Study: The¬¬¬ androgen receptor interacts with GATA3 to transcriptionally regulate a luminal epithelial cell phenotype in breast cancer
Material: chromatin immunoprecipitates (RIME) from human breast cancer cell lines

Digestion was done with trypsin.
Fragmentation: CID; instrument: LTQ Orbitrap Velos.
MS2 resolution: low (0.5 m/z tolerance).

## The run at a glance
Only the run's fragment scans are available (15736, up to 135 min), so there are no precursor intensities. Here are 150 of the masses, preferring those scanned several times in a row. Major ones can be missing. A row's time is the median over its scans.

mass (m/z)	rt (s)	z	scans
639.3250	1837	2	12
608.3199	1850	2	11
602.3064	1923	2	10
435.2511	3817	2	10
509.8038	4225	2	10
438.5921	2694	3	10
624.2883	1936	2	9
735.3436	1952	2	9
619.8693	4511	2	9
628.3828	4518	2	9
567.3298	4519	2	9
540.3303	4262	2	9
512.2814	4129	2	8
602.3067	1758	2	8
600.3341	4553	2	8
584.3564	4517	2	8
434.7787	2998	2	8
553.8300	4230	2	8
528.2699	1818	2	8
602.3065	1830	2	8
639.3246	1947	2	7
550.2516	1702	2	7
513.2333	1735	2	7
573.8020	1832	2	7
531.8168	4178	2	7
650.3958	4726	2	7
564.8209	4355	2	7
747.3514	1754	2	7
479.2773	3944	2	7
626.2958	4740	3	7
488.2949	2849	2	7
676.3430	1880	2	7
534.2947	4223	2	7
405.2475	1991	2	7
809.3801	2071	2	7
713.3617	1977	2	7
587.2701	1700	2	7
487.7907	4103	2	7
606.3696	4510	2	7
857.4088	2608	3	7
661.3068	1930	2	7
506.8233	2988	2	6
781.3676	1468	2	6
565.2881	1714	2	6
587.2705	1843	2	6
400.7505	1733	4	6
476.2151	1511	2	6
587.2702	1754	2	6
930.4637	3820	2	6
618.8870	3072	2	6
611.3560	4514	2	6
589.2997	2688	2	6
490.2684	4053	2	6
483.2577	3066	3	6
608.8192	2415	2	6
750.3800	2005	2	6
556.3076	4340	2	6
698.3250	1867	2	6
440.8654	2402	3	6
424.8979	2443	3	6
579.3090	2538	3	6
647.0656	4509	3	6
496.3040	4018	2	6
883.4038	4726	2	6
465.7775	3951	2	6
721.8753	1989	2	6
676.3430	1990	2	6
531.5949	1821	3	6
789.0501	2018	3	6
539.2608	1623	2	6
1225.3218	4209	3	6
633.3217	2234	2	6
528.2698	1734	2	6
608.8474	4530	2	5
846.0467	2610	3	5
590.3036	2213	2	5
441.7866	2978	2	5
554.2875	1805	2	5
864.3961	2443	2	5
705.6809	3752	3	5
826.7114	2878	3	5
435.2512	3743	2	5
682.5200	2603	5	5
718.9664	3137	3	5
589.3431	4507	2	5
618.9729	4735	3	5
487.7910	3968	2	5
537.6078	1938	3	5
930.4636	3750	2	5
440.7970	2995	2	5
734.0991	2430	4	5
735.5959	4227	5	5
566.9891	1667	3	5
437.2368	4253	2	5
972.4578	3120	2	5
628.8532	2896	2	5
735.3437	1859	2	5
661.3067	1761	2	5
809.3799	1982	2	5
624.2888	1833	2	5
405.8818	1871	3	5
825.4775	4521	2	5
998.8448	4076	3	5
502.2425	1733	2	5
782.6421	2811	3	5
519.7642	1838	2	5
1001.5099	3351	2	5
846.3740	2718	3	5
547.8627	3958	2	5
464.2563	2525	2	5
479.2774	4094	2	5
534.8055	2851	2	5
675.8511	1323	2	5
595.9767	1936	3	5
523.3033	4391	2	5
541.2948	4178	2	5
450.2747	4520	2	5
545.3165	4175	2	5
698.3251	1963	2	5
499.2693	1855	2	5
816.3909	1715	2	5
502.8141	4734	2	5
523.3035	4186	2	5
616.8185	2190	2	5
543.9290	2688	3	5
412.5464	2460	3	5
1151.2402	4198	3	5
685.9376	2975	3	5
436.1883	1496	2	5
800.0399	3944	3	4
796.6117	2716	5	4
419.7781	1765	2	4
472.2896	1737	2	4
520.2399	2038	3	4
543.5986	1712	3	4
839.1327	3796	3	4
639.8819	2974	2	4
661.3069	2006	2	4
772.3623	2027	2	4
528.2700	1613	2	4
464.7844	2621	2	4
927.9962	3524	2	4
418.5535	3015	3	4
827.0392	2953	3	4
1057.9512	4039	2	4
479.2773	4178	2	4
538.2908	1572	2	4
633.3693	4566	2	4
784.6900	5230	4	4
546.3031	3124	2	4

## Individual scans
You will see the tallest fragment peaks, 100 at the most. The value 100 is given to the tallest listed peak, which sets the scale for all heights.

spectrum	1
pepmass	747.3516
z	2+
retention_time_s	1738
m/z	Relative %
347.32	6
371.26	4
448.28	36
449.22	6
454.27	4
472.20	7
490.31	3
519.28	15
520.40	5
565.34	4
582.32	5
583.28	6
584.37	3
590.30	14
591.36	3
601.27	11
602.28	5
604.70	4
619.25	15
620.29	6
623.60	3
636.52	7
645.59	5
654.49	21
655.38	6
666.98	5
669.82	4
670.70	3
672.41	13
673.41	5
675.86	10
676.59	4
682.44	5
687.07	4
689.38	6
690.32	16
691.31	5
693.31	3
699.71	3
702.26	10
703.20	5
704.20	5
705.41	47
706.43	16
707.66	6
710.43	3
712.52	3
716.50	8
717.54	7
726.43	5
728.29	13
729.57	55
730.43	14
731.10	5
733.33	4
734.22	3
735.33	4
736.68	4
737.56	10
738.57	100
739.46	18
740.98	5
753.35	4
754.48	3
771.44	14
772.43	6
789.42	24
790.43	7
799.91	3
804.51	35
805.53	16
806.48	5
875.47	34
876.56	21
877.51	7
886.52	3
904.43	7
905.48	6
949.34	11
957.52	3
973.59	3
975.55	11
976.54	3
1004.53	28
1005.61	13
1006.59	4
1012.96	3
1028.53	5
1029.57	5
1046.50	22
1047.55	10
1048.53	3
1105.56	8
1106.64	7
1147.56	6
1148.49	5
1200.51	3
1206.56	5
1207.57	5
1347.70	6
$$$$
Identified fragments: 347.32 (y3) | 448.28 (y4) | 519.28 (y5) | 590.30 (y6) | 705.41 (y7) | 804.51 (y8) | 875.47 (y9) | 1004.53 (y10) | 1105.56 (y11) | 1206.56 (y12) | 654.49 (y13++) | 490.31 (b5) | 619.25 (b6) | 690.32 (b7) | 789.42 (b8) | 904.43 (b9) | 975.55 (b10) | 1046.50 (b11) | 1147.56 (b12) | 1347.70 (b14) | 371.26 (b4-H2O) | 472.20 (b5-H2O) | 601.27 (b6-H2O) | 672.41 (b7-H2O) | 771.44 (b8-H2O) | 957.52 (b10-H2O) | 1028.53 (b11-H2O) | 1200.51 (b13-H2O) | 738.57 (precursor-H2O++) | 449.22 (y4 isotope) | 520.40 (y5 isotope) | 620.29 (b6 isotope) | 673.41 (b7-H2O isotope) | 691.31 (b7 isotope) | 706.43 (y7 isotope) | 772.43 (b8-H2O isotope) | 790.43 (b8 isotope) | 805.53 (y8 isotope) | 876.56 (y9 isotope) | 976.54 (b10 isotope) | 1005.61 (y10 isotope) | 1047.55 (b11 isotope) | 1106.64 (y11 isotope) | 1148.49 (b12 isotope)
Candidate sequences: {"GETTTEAVDAATAEK": 0.99}
Source protein: Immunoglobulin G-binding protein G (spg, P06654, Streptococcus sp.), a common contaminant

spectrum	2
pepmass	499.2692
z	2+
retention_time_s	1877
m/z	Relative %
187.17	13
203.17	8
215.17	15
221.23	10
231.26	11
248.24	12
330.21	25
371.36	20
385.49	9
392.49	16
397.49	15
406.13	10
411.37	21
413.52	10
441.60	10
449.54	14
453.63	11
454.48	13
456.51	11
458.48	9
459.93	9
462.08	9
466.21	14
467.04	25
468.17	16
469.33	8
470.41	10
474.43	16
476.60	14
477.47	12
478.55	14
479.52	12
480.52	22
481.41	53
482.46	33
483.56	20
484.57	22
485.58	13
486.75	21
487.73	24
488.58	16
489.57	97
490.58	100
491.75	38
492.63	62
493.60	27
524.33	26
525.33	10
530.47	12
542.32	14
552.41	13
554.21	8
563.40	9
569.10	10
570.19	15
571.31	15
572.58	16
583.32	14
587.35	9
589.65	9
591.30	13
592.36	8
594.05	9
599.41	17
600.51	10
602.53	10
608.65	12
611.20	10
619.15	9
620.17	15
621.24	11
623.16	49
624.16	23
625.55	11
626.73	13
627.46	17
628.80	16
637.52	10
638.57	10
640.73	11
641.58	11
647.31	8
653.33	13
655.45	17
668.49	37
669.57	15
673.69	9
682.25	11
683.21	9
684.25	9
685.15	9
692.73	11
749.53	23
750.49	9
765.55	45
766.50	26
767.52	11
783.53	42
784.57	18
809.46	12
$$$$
Identified fragments: 456.51 (y4) | 668.49 (y6) | 783.53 (y7) | 215.17 (b2) | 330.21 (b3) | 542.32 (b5) | 524.33 (b5-H2O) | 187.17 (a2) | 490.58 (precursor-H2O++) | 525.33 (b5-H2O isotope) | 669.57 (y6 isotope) | 784.57 (y7 isotope)
Candidate sequences: {"TLDPDPAIR": 0.98}
Source protein: Exportin-2 (CSE1L, P55060)

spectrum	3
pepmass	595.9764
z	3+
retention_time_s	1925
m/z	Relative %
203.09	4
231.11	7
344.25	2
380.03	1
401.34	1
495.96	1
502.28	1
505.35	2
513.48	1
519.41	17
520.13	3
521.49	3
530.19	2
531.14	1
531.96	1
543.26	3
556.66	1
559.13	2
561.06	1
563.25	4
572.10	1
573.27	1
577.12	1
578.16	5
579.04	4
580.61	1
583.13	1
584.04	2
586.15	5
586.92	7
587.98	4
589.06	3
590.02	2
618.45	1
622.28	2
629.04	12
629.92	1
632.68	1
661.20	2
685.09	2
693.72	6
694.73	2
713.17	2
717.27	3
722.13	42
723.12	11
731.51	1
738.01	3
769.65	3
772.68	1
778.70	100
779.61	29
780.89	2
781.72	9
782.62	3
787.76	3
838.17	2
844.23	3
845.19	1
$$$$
Identified fragments: 543.26 (y5) | 521.49 (y10++) | 629.04 (y12++) | 722.13 (y14++) | 778.70 (y15++) | 519.41 (y15+++) | 231.11 (b2) | 344.25 (b3) | 530.19 (b5) | 203.09 (a2)
Candidate sequences: {"VMLGETNPADSKPGTIR": 0.99}
Source protein: Nucleoside diphosphate kinase B (NME2, P22392) (or a close relative)

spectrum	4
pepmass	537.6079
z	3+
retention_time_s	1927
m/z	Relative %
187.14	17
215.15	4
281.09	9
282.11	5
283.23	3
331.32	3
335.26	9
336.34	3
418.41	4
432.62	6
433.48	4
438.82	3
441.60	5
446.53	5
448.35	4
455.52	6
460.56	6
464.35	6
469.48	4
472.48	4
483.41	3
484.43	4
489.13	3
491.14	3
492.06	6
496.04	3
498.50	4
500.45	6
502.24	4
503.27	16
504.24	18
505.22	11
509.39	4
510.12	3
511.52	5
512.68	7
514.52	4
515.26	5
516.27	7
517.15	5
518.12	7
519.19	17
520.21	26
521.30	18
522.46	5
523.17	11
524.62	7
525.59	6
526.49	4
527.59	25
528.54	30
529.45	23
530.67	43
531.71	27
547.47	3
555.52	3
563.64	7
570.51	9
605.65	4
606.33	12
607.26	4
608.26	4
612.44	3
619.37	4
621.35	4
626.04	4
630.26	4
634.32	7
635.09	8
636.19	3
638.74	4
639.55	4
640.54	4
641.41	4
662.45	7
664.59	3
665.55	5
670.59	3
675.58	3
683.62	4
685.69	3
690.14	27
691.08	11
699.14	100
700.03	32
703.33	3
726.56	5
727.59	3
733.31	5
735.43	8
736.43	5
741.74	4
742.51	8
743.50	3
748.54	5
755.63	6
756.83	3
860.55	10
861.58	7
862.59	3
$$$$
Identified fragments: 335.26 (y3) | 464.35 (y4) | 606.33 (y6) | 735.43 (y7) | 570.51 (y10++) | 699.14 (y12++) | 504.24 (y13+++) | 215.15 (b2) | 619.37 (b5) | 748.54 (b6) | 503.27 (b8++) | 690.14 (y12-H2O++) | 187.14 (a2 or y2-NH3) | 607.26 (y6 isotope)
Candidate sequences: {"TIEKFEKEAAEMGK": 0.99}
Source protein: Elongation factor 1-alpha 1 (EEF1A1, P68104) (or a close relative)

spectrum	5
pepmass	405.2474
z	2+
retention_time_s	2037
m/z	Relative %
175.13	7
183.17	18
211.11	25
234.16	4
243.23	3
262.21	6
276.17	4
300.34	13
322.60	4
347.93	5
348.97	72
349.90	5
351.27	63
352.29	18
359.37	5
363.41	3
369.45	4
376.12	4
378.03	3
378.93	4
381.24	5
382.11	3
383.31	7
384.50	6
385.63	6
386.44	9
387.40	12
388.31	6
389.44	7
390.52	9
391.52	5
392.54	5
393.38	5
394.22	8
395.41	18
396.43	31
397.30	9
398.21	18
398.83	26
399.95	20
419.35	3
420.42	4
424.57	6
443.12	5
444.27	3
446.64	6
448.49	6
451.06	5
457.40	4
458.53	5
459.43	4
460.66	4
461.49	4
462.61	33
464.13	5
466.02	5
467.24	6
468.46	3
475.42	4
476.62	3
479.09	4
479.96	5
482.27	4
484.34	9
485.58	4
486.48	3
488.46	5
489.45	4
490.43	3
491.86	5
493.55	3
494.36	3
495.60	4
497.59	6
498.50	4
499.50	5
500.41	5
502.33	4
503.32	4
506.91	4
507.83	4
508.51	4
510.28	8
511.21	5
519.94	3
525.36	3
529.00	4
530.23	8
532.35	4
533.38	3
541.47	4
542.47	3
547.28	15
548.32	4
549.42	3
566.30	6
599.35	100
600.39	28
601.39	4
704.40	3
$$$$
Identified fragments: 175.13 (y1) | 387.40 (y3) | 502.33 (y4) | 599.35 (y5) | 300.34 (y5++) | 348.97 (y6++) | 211.11 (b2) | 484.34 (y4-H2O) | 183.17 (a2) | 396.43 (precursor-H2O++) | 600.39 (y5 isotope)
Candidate sequences: {"LPPDVLR": 0.99}
Source protein: DNA-dependent protein kinase catalytic subunit (PRKDC, P78527)

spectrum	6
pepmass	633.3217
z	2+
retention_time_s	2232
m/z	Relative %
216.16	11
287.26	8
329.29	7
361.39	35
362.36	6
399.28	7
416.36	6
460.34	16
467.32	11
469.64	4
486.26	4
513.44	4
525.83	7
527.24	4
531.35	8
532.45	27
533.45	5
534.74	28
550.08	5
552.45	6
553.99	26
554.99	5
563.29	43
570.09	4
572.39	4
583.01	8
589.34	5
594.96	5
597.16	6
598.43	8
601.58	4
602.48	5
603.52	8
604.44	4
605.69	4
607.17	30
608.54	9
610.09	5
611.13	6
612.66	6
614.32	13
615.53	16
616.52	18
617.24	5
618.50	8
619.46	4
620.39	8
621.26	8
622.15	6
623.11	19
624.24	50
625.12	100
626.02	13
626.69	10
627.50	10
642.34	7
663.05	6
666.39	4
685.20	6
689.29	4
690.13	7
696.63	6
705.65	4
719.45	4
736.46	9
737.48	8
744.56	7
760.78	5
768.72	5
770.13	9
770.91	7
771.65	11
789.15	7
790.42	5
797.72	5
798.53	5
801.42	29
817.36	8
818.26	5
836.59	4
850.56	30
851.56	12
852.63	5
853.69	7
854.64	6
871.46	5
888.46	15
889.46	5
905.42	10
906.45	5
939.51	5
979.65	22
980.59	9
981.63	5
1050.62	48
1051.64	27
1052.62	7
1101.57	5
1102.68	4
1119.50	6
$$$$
Identified fragments: 361.39 (y3) | 460.34 (y4) | 736.46 (y6) | 850.56 (y7) | 979.65 (y8) | 1050.62 (y9) | 583.01 (y10++) | 216.16 (b2) | 287.26 (b3) | 416.36 (b4) | 905.42 (b8) | 719.45 (y6-NH3) | 399.28 (b4-NH3) | 642.34 (b6-NH3) | 888.46 (b8-NH3) | 1101.57 (b10-H2O) | 624.24 (precursor-H2O++) | 362.36 (y3 isotope) | 851.56 (y7 isotope) | 889.46 (b8-NH3 isotope) | 906.45 (b8 isotope) | 980.59 (y8 isotope) | 1051.64 (y9 isotope)
Candidate sequences: {"TNAENEFVTIK": 0.99}
Source protein: Keratin, type II cytoskeletal 1 (KRT1, P04264) (or a close relative), a common contaminant

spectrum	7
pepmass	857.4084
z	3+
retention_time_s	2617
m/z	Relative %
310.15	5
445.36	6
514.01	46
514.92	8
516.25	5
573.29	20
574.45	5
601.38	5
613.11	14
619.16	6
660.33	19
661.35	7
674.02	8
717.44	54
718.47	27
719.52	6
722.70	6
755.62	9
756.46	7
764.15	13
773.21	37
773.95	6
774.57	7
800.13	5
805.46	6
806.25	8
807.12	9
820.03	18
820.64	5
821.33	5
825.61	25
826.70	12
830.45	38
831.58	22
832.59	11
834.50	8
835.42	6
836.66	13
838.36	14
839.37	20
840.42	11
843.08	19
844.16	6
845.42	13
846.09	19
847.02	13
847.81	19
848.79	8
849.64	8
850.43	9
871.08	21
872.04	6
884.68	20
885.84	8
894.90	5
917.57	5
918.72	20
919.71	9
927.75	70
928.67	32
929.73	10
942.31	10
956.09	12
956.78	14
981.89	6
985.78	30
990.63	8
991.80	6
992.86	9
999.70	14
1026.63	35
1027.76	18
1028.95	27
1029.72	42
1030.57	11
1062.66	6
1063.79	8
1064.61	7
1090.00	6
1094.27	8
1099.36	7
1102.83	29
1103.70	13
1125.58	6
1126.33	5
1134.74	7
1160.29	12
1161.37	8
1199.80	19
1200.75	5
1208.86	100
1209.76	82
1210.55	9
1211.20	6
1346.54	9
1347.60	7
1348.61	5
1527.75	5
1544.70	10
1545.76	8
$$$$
Identified fragments: 445.36 (y5) | 516.25 (y6) | 573.29 (y7) | 660.33 (y8) | 717.44 (y9) | 830.45 (y10) | 1026.63 (y12) | 514.01 (y12++) | 613.11 (y14++) | 755.62 (y16++) | 820.03 (y17++) | 884.68 (y18++) | 942.31 (y19++) | 985.78 (y20++) | 1028.95 (y21++) | 1102.83 (y22++) | 1160.29 (y23++) | 1208.86 (y24++) | 601.38 (b6) | 1346.54 (b12) | 674.02 (b12++) | 1544.70 (b14) | 773.21 (b14++) | 821.33 (b15++) | 871.08 (b16++) | 927.75 (b17++) | 956.09 (b18++) | 999.70 (b19++) | 1063.79 (b21++) | 1134.74 (b23++) | 1090.00 (b22-H2O++) | 1125.58 (b23-H2O++) | 574.45 (y7 isotope) | 661.35 (y8 isotope) | 718.47 (y9 isotope) | 831.58 (y10 isotope) | 1027.76 (y12 isotope) | 1347.60 (b12 isotope) | 1545.76 (b14 isotope)
Candidate sequences: {"GPPDFSSDEEREPTPVLGSGAAAAGR": 0.99}
Source protein: Lamina-associated polypeptide 2, isoform alpha (TMPO, P42166)

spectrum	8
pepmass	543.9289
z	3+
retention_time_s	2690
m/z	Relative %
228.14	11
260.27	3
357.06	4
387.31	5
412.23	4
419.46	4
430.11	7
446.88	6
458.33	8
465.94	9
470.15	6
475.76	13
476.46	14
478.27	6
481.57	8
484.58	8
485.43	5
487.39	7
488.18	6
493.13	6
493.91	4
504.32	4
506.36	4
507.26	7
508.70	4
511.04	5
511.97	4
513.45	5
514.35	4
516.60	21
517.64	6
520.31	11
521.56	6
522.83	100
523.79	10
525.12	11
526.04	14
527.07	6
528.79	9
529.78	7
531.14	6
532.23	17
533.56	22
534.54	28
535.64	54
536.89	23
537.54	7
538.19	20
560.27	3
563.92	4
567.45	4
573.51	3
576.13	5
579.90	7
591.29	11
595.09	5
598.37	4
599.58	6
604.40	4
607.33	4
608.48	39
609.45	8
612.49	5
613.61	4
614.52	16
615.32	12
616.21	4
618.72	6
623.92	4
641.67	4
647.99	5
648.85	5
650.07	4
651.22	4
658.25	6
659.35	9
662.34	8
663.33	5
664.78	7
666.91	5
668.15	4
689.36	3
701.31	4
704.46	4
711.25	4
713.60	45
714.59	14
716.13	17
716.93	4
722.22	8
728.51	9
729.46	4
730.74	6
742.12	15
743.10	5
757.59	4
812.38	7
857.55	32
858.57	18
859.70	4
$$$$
Identified fragments: 504.32 (y4) | 591.29 (y5) | 662.34 (y6) | 465.94 (y8++) | 608.48 (y11++) | 713.60 (y13++) | 742.12 (y14++) | 520.31 (b10++) | 728.51 (b14++) | 538.19 (precursor-H2O+++)
Candidate sequences: {"M(ox)GPLGLDHMASSIER": 0.99}
Source protein: Heterogeneous nuclear ribonucleoprotein M (HNRNPM, P52272)

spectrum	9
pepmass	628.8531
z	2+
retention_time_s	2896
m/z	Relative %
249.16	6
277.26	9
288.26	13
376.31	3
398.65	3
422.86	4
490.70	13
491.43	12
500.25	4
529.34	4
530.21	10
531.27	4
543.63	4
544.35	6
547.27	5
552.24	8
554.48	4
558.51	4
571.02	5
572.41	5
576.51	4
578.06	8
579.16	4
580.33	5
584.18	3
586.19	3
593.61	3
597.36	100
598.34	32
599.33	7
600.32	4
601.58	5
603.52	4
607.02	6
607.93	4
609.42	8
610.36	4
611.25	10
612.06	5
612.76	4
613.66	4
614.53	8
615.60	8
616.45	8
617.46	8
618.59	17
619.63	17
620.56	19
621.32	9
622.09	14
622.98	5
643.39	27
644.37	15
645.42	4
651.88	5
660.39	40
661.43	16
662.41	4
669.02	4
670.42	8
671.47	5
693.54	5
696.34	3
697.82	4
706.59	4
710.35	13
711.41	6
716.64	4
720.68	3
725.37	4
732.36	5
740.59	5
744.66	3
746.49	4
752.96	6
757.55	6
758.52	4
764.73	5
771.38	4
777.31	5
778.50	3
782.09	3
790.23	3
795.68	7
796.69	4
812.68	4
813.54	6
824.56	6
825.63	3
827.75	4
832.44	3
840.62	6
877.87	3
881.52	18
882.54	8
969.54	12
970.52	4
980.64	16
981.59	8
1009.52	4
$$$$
Identified fragments: 288.26 (y2) | 500.25 (y4) | 597.36 (y5) | 710.35 (y6) | 824.56 (y7) | 881.52 (y8) | 980.64 (y9) | 277.26 (b2) | 376.31 (b3) | 547.27 (b5) | 660.39 (b6) | 757.55 (b7) | 969.54 (b9) | 580.33 (y5-NH3) | 529.34 (b5-H2O) | 530.21 (b5-NH3) | 643.39 (b6-NH3) | 249.16 (a2) | 531.27 (b5-NH3 isotope) | 598.34 (y5 isotope) | 644.37 (b6-NH3 isotope) | 661.43 (b6 isotope) | 711.41 (y6 isotope) | 758.52 (b7 isotope) | 825.63 (y7 isotope) | 882.54 (y8 isotope) | 970.52 (b9 isotope) | 981.59 (y9 isotope)
Candidate sequences: {"IYVGNLPPDIR": 0.99}
Source protein: Serine/arginine-rich splicing factor 1 (SRSF1, Q07955)

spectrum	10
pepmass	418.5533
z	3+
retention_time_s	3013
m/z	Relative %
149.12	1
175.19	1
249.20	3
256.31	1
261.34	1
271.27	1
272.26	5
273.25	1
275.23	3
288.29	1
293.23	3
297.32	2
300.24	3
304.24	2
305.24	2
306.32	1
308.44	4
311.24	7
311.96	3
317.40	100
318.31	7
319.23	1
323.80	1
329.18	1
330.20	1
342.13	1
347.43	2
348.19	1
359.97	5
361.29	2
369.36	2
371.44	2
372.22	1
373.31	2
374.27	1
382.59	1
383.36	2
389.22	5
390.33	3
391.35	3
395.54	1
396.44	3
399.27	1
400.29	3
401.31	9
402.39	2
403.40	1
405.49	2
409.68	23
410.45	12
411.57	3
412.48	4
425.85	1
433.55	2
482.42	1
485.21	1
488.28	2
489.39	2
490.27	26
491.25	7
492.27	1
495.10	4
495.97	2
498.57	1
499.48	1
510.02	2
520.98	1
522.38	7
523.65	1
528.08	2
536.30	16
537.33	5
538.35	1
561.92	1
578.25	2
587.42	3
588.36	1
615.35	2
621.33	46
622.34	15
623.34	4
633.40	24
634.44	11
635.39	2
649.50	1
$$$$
Identified fragments: 389.22 (y3) | 536.30 (y4) | 633.40 (y5) | 317.40 (y5++) | 490.27 (b4) | 621.33 (b5) | 311.24 (b5++) | 401.31 (b3-H2O) | 409.68 (y7-NH3++ or y7-H2O++) | 402.39 (b3-H2O isotope) | 491.25 (b4 isotope) | 537.33 (y4 isotope) | 622.34 (b5 isotope) | 634.44 (y5 isotope)
Candidate sequences: {"RFDAMPFTLR": 0.99}
Source protein: Proliferation-associated protein 2G4 (PA2G4, Q9UQ80)

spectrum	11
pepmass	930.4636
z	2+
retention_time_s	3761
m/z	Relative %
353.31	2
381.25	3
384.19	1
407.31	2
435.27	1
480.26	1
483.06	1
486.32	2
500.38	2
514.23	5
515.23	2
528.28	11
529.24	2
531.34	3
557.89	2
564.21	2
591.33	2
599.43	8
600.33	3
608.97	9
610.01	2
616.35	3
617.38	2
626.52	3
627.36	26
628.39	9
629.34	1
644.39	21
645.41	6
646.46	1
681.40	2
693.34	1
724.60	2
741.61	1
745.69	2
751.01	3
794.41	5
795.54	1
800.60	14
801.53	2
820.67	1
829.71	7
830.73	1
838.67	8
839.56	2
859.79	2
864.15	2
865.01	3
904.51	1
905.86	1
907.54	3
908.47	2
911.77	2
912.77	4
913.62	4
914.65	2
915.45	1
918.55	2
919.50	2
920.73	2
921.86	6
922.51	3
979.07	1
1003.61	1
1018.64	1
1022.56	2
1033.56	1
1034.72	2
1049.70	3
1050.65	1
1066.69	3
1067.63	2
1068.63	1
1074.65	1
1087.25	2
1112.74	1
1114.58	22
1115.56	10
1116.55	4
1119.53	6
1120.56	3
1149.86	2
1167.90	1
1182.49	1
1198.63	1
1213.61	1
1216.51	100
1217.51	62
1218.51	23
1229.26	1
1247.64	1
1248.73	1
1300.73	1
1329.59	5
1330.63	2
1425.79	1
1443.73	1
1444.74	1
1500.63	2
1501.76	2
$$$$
Identified fragments: 794.41 (y6) | 907.54 (y7) | 1119.53 (y9) | 1216.51 (y10) | 608.97 (y10++) | 1329.59 (y11) | 1500.63 (y13) | 751.01 (y13++) | 800.60 (y14++) | 531.34 (b5) | 644.39 (b6) | 838.67 (b8) | 1066.69 (b10) | 514.23 (b5-NH3) | 626.52 (b6-H2O) | 627.36 (b6-NH3) | 1049.70 (b10-NH3) | 616.35 (a6) | 515.23 (b5-NH3 isotope) | 628.39 (b6-NH3 isotope) | 645.41 (b6 isotope) | 795.54 (y6 isotope) | 839.56 (b8 isotope) | 1050.65 (b10-NH3 isotope) | 1120.56 (y9 isotope) | 1217.51 (y10 isotope) | 1330.63 (y11 isotope) | 1501.76 (y13 isotope)
Candidate sequences: {"LFVGNLPPDITEEEMR": 0.99}
Source protein: Non-POU domain-containing octamer-binding protein (NONO, Q15233)

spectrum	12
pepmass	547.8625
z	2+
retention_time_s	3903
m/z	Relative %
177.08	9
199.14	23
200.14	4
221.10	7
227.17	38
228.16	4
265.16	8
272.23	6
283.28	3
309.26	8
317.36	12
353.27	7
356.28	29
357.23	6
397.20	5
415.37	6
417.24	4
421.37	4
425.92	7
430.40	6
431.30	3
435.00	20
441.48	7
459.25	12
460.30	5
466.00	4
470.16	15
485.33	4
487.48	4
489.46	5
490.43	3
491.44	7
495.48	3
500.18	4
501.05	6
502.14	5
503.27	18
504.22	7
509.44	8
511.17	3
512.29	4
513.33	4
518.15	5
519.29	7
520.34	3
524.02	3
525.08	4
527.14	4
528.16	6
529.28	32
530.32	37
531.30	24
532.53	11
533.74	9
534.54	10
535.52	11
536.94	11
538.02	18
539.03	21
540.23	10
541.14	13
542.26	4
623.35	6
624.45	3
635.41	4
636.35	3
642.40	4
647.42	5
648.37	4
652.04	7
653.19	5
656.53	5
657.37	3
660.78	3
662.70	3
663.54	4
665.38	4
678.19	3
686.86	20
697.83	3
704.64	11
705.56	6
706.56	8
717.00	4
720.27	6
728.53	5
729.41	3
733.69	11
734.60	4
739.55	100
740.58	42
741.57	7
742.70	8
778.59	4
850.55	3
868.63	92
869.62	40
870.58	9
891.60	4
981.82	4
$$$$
Identified fragments: 317.36 (y3) | 430.40 (y4) | 739.55 (y7) | 868.63 (y8) | 435.00 (y8++) | 227.17 (b2) | 356.28 (b3) | 665.38 (b6) | 778.59 (b7) | 891.60 (b8) | 850.55 (y8-H2O) | 647.42 (b6-H2O) | 199.14 (a2) | 539.03 (precursor-H2O++) | 357.23 (b3 isotope) | 740.58 (y7 isotope) | 869.62 (y8 isotope)
Candidate sequences: {"LLEPVLLLGK": 0.99}
Source protein: Small ribosomal subunit protein uS9 (RPS16, P62249)

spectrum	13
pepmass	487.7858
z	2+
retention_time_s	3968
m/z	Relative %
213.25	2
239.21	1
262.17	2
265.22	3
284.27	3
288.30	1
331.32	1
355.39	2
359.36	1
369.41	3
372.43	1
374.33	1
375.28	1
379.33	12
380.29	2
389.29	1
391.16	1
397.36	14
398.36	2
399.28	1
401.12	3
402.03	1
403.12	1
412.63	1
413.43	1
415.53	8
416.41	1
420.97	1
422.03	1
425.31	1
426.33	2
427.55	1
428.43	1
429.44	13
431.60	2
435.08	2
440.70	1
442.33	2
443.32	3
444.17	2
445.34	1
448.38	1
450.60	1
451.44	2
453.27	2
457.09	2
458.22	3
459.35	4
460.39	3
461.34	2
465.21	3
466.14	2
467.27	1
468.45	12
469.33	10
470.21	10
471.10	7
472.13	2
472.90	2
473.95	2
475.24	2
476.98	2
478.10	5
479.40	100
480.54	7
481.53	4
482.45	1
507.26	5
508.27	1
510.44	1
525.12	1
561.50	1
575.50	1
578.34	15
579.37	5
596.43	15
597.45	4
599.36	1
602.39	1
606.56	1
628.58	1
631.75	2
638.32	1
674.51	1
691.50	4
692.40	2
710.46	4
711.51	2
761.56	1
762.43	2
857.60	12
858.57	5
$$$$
Identified fragments: 265.22 (y2) | 507.26 (y4) | 578.34 (y5) | 691.50 (y6) | 284.27 (b3) | 397.36 (b4) | 468.45 (b5) | 596.43 (b6) | 710.46 (b7) | 857.60 (b8) | 379.33 (y3 or b4-H2O) | 398.36 (b4 isotope) | 508.27 (y4 isotope) | 597.45 (b6 isotope) | 692.40 (y6 isotope) | 711.51 (b7 isotope)
Candidate sequences: {"VLAIAQNFV": 0.99}
Source protein: Large ribosomal subunit protein uL14m (MRPL14, Q6P1L8)

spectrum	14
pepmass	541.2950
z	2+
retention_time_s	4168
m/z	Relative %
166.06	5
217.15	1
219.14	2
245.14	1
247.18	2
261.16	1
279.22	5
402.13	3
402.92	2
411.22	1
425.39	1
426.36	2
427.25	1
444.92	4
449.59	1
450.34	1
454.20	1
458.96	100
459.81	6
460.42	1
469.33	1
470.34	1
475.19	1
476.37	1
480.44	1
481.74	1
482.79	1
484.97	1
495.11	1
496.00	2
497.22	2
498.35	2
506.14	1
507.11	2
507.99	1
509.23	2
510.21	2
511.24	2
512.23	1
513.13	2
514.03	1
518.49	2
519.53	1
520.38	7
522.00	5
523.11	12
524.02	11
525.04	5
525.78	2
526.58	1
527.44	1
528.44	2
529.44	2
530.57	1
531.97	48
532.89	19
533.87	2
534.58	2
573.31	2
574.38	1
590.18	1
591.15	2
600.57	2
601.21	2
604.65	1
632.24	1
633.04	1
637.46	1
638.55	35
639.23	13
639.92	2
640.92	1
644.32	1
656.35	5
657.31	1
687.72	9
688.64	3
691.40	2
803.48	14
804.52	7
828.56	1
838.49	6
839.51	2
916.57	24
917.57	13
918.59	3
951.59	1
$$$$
Identified fragments: 166.06 (y1) | 279.22 (y2) | 426.36 (y3) | 509.23 (b5) | 656.35 (b6) | 803.48 (b7) | 916.57 (b8) | 458.96 (b8++) | 639.23 (b6-NH3) | 531.97 (precursor-H2O++) | 657.31 (b6 isotope) | 804.52 (b7 isotope) | 917.57 (b8 isotope)
Candidate sequences: {"RPPSAFFLF": 0.99}
Source protein: High mobility group protein B1 (HMGB1, P09429) (or a close relative)

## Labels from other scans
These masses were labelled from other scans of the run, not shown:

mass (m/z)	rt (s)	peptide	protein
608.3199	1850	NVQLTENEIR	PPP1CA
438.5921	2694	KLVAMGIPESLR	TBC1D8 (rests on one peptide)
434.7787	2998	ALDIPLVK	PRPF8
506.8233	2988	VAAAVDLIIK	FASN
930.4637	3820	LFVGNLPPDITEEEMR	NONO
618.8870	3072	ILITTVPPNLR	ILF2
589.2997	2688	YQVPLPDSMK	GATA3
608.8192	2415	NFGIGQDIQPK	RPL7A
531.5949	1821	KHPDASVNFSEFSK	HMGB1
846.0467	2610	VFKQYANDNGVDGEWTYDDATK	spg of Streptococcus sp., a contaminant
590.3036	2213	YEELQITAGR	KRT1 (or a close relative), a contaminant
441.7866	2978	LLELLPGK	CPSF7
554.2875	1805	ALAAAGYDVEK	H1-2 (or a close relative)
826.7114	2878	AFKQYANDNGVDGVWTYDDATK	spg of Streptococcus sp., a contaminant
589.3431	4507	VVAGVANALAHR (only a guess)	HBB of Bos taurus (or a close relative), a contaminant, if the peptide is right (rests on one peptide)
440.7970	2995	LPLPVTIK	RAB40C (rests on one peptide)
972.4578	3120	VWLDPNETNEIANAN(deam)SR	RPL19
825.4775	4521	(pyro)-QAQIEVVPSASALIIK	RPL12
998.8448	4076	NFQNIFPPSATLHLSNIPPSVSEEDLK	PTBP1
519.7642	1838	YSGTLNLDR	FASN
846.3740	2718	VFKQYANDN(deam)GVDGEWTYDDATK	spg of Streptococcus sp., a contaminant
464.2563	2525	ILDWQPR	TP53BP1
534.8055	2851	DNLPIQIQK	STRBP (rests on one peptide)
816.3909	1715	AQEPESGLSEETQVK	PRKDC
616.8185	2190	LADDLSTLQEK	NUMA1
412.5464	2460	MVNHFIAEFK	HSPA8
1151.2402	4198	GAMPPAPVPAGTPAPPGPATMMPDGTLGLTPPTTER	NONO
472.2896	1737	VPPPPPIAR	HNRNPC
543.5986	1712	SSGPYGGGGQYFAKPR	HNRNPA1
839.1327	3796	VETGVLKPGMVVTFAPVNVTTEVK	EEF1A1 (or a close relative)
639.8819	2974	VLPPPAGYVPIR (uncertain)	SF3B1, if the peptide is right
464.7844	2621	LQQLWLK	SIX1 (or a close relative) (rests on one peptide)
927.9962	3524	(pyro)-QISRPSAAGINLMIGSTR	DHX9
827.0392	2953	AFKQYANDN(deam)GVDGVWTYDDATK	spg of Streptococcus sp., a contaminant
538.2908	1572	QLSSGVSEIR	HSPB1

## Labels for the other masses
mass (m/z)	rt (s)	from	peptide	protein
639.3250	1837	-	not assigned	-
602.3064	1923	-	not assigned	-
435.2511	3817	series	probably an ethoxylated polymer, one of a series with steps of C2H4O	-
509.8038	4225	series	probably an ethoxylated polymer, one of a series with steps of C2H4O	-
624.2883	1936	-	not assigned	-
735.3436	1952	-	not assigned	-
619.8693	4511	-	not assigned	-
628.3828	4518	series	probably an ethoxylated polymer, one of a series with steps of C2H4O	-
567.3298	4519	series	probably an ethoxylated polymer, one of a series with steps of C2H4O	-
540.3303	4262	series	probably an ethoxylated polymer, one of a series with steps of C2H4O	-
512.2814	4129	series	probably an ethoxylated polymer, one of a series with steps of C2H4O	-
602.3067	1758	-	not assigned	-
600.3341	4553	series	probably an ethoxylated polymer, one of a series with steps of C2H4O	-
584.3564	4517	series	probably an ethoxylated polymer, one of a series with steps of C2H4O	-
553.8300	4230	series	probably an ethoxylated polymer, one of a series with steps of C2H4O	-
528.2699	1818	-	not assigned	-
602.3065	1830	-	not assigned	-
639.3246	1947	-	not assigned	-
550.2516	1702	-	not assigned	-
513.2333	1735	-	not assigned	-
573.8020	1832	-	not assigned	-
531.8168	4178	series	probably an ethoxylated polymer, one of a series with steps of C2H4O	-
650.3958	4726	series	probably an ethoxylated polymer, one of a series with steps of C2H4O	-
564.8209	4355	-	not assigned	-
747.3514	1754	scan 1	GETTTEAVDAATAEK	spg of Streptococcus sp., a contaminant
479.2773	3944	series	probably an ethoxylated polymer, one of a series with steps of C2H4O	-
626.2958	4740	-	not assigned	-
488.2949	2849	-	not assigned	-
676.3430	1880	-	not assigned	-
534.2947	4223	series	probably an ethoxylated polymer, one of a series with steps of C2H4O	-
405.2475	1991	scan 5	LPPDVLR	PRKDC
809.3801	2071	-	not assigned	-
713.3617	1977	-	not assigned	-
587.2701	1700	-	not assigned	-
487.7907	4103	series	probably an ethoxylated polymer, one of a series with steps of C2H4O	-
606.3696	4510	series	probably an ethoxylated polymer, one of a series with steps of C2H4O	-
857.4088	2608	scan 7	GPPDFSSDEEREPTPVLGSGAAAAGR	TMPO
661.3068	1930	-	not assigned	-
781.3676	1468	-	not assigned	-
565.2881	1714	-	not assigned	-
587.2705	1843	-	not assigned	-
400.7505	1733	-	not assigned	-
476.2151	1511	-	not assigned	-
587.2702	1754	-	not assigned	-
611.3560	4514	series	probably an ethoxylated polymer, one of a series with steps of C2H4O	-
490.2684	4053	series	probably an ethoxylated polymer, one of a series with steps of C2H4O	-
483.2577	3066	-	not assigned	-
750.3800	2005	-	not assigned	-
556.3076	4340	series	probably an ethoxylated polymer, one of a series with steps of C2H4O	-
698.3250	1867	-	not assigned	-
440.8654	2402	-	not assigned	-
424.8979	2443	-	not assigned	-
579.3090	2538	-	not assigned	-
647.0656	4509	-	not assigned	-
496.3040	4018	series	probably an ethoxylated polymer, one of a series with steps of C2H4O	-
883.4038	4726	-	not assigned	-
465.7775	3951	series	probably an ethoxylated polymer, one of a series with steps of C2H4O	-
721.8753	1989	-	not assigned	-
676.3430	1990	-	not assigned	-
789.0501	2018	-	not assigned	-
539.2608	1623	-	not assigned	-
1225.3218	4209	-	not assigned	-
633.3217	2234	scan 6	TNAENEFVTIK	KRT1 (or a close relative), a contaminant
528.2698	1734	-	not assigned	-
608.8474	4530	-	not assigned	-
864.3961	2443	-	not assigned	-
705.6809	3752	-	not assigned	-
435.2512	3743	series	probably an ethoxylated polymer, one of a series with steps of C2H4O	-
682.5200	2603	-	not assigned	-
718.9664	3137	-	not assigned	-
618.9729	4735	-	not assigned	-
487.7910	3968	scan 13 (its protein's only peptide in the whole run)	VLAIAQNFV	MRPL14 (rests on one peptide)
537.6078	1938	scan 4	TIEKFEKEAAEMGK	EEF1A1 (or a close relative)
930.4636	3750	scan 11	LFVGNLPPDITEEEMR	NONO
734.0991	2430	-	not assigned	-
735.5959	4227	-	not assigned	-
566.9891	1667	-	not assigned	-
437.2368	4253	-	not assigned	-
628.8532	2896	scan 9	IYVGNLPPDIR	SRSF1
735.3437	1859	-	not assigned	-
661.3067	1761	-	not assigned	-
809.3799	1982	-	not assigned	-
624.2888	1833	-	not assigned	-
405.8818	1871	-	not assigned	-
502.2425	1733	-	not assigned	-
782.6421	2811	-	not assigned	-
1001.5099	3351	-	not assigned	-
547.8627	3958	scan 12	LLEPVLLLGK	RPS16
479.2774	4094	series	probably an ethoxylated polymer, one of a series with steps of C2H4O	-
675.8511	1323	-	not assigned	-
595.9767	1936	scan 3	VMLGETNPADSKPGTIR	NME2 (or a close relative)
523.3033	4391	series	probably an ethoxylated polymer, one of a series with steps of C2H4O	-
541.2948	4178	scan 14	RPPSAFFLF	HMGB1 (or a close relative)
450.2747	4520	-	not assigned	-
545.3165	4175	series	probably an ethoxylated polymer, one of a series with steps of C2H4O	-
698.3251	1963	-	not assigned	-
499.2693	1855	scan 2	TLDPDPAIR	CSE1L
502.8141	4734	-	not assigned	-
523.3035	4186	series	probably an ethoxylated polymer, one of a series with steps of C2H4O	-
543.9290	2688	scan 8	M(ox)GPLGLDHMASSIER	HNRNPM
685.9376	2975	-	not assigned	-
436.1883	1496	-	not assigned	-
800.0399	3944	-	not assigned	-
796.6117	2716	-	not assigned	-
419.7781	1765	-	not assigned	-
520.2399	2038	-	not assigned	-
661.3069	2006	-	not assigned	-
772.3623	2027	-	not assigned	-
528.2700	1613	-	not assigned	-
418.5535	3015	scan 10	RFDAMPFTLR	PA2G4
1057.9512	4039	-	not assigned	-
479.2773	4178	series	probably an ethoxylated polymer, one of a series with steps of C2H4O	-
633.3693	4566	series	probably an ethoxylated polymer, one of a series with steps of C2H4O	-
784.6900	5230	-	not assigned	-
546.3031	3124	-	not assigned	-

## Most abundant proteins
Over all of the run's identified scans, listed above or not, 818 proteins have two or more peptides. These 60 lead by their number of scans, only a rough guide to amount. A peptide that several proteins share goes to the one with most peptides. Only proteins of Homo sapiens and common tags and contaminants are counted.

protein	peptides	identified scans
Immunoglobulin G-binding protein G (spg, P06654, Streptococcus sp.), a common contaminant	25	143
Fatty acid synthase (FASN, P49327)	62	101
Histone H2B type 1-D (H2BC5, P58876) (or a close relative)	17	88
Filamin-A (FLNA, P21333)	53	80
DNA-dependent protein kinase catalytic subunit (PRKDC, P78527)	45	76
Histone H2A type 1-D (H2AC7, P20671) (or a close relative)	25	75
Poly [ADP-ribose] polymerase 1 (PARP1, P09874)	36	71
Keratin, type II cytoskeletal 1 (KRT1, P04264), a common contaminant	32	70
Myosin-9 (MYH9, P35579)	44	65
X-ray repair cross-complementing protein 5 (XRCC5, P13010)	32	61
Heterogeneous nuclear ribonucleoproteins A2/B1 (HNRNPA2B1, P22626)	21	56
Prelamin-A/C (LMNA, P02545)	28	54
Heterogeneous nuclear ribonucleoprotein M (HNRNPM, P52272)	24	53
Clathrin heavy chain 1 (CLTC, Q00610)	34	52
X-ray repair cross-complementing protein 6 (XRCC6, P12956)	25	52
Nuclear mitotic apparatus protein 1 (NUMA1, Q14980)	37	50
Histone H4 (H4C1, P62805)	18	50
Elongation factor 1-alpha 1 (EEF1A1, P68104) (or a close relative)	18	49
ATP-dependent RNA helicase A (DHX9, Q08211)	28	47
Keratin, type I cytoskeletal 19 (KRT19, P08727)	19	47
Heterogeneous nuclear ribonucleoprotein U (HNRNPU, Q00839)	17	46
Non-POU domain-containing octamer-binding protein (NONO, Q15233)	15	46
Actin, cytoplasmic 2 (ACTG1, P63261) (or a close relative)	22	45
Chromodomain-helicase-DNA-binding protein 4 (CHD4, Q14839)	30	44
Keratin, type II cytoskeletal 8 (KRT8, P05787)	24	43
Heat shock cognate 71 kDa protein (HSPA8, P11142)	22	41
Transcription intermediary factor 1-beta (TRIM28, Q13263)	19	41
Heat shock protein HSP 90-beta (HSP90AB1, P08238)	23	40
Heterogeneous nuclear ribonucleoprotein K (HNRNPK, P61978)	19	38
Heterogeneous nuclear ribonucleoproteins C1/C2 (HNRNPC, P07910)	14	38
Keratin, type I cytoskeletal 9 (KRT9, P35527), a common contaminant	18	37
Heterogeneous nuclear ribonucleoprotein F (HNRNPF, P52597)	14	37
AT-rich interactive domain-containing protein 1A (ARID1A, O14497)	26	36
Splicing factor 3B subunit 2 (SF3B2, Q13435)	23	36
Elongation factor 2 (EEF2, P13639)	19	36
High mobility group protein B1 (HMGB1, P09429)	12	36
Albumin (ALB, P02769, Bos taurus), a common contaminant	17	35
Histone H1.2 (H1-2, P16403)	13	35
Probable ATP-dependent RNA helicase DDX17 (DDX17, Q92841)	23	34
SWI/SNF complex subunit SMARCC1 (SMARCC1, Q92922)	19	34
Lysine-specific histone demethylase 1A (KDM1A, O60341)	19	34
Splicing factor, proline- and glutamine-rich (SFPQ, P23246)	18	34
U5 small nuclear ribonucleoprotein 200 kDa helicase (SNRNP200, O75643)	21	33
DNA replication licensing factor MCM7 (MCM7, P33993)	21	33
Keratin, type I cytoskeletal 10 (KRT10, P13645), a common contaminant	19	33
Far upstream element-binding protein 2 (KHSRP, Q92945)	18	33
Splicing factor 3B subunit 1 (SF3B1, O75533)	21	32
Tubulin beta chain (TUBB, P07437)	16	32
Polypyrimidine tract-binding protein 1 (PTBP1, P26599)	15	31
Heterogeneous nuclear ribonucleoprotein L (HNRNPL, P14866)	12	31
Lamin-B1 (LMNB1, P20700)	19	30
Heterogeneous nuclear ribonucleoprotein A3 (HNRNPA3, P51991)	16	30
Hepatocyte nuclear factor 3-alpha (FOXA1, P55317)	10	30
Zinc finger transcription factor Trps1 (TRPS1, Q9UHF7)	23	29
Nucleoprotein TPR (TPR, P12270)	21	29
Lamina-associated polypeptide 2, isoform alpha (TMPO, P42166)	18	29
SWI/SNF-related matrix-associated actin-dependent regulator of chromatin subfamily A member 5 (SMARCA5, O60264)	20	28
General transcription factor II-I (GTF2I, P78347)	20	28
Heat shock 70 kDa protein 1A (HSPA1A, P0DMV8)	16	28
Histone H2A.Z (H2AZ1, P0C0S5) (or a close relative)	6	28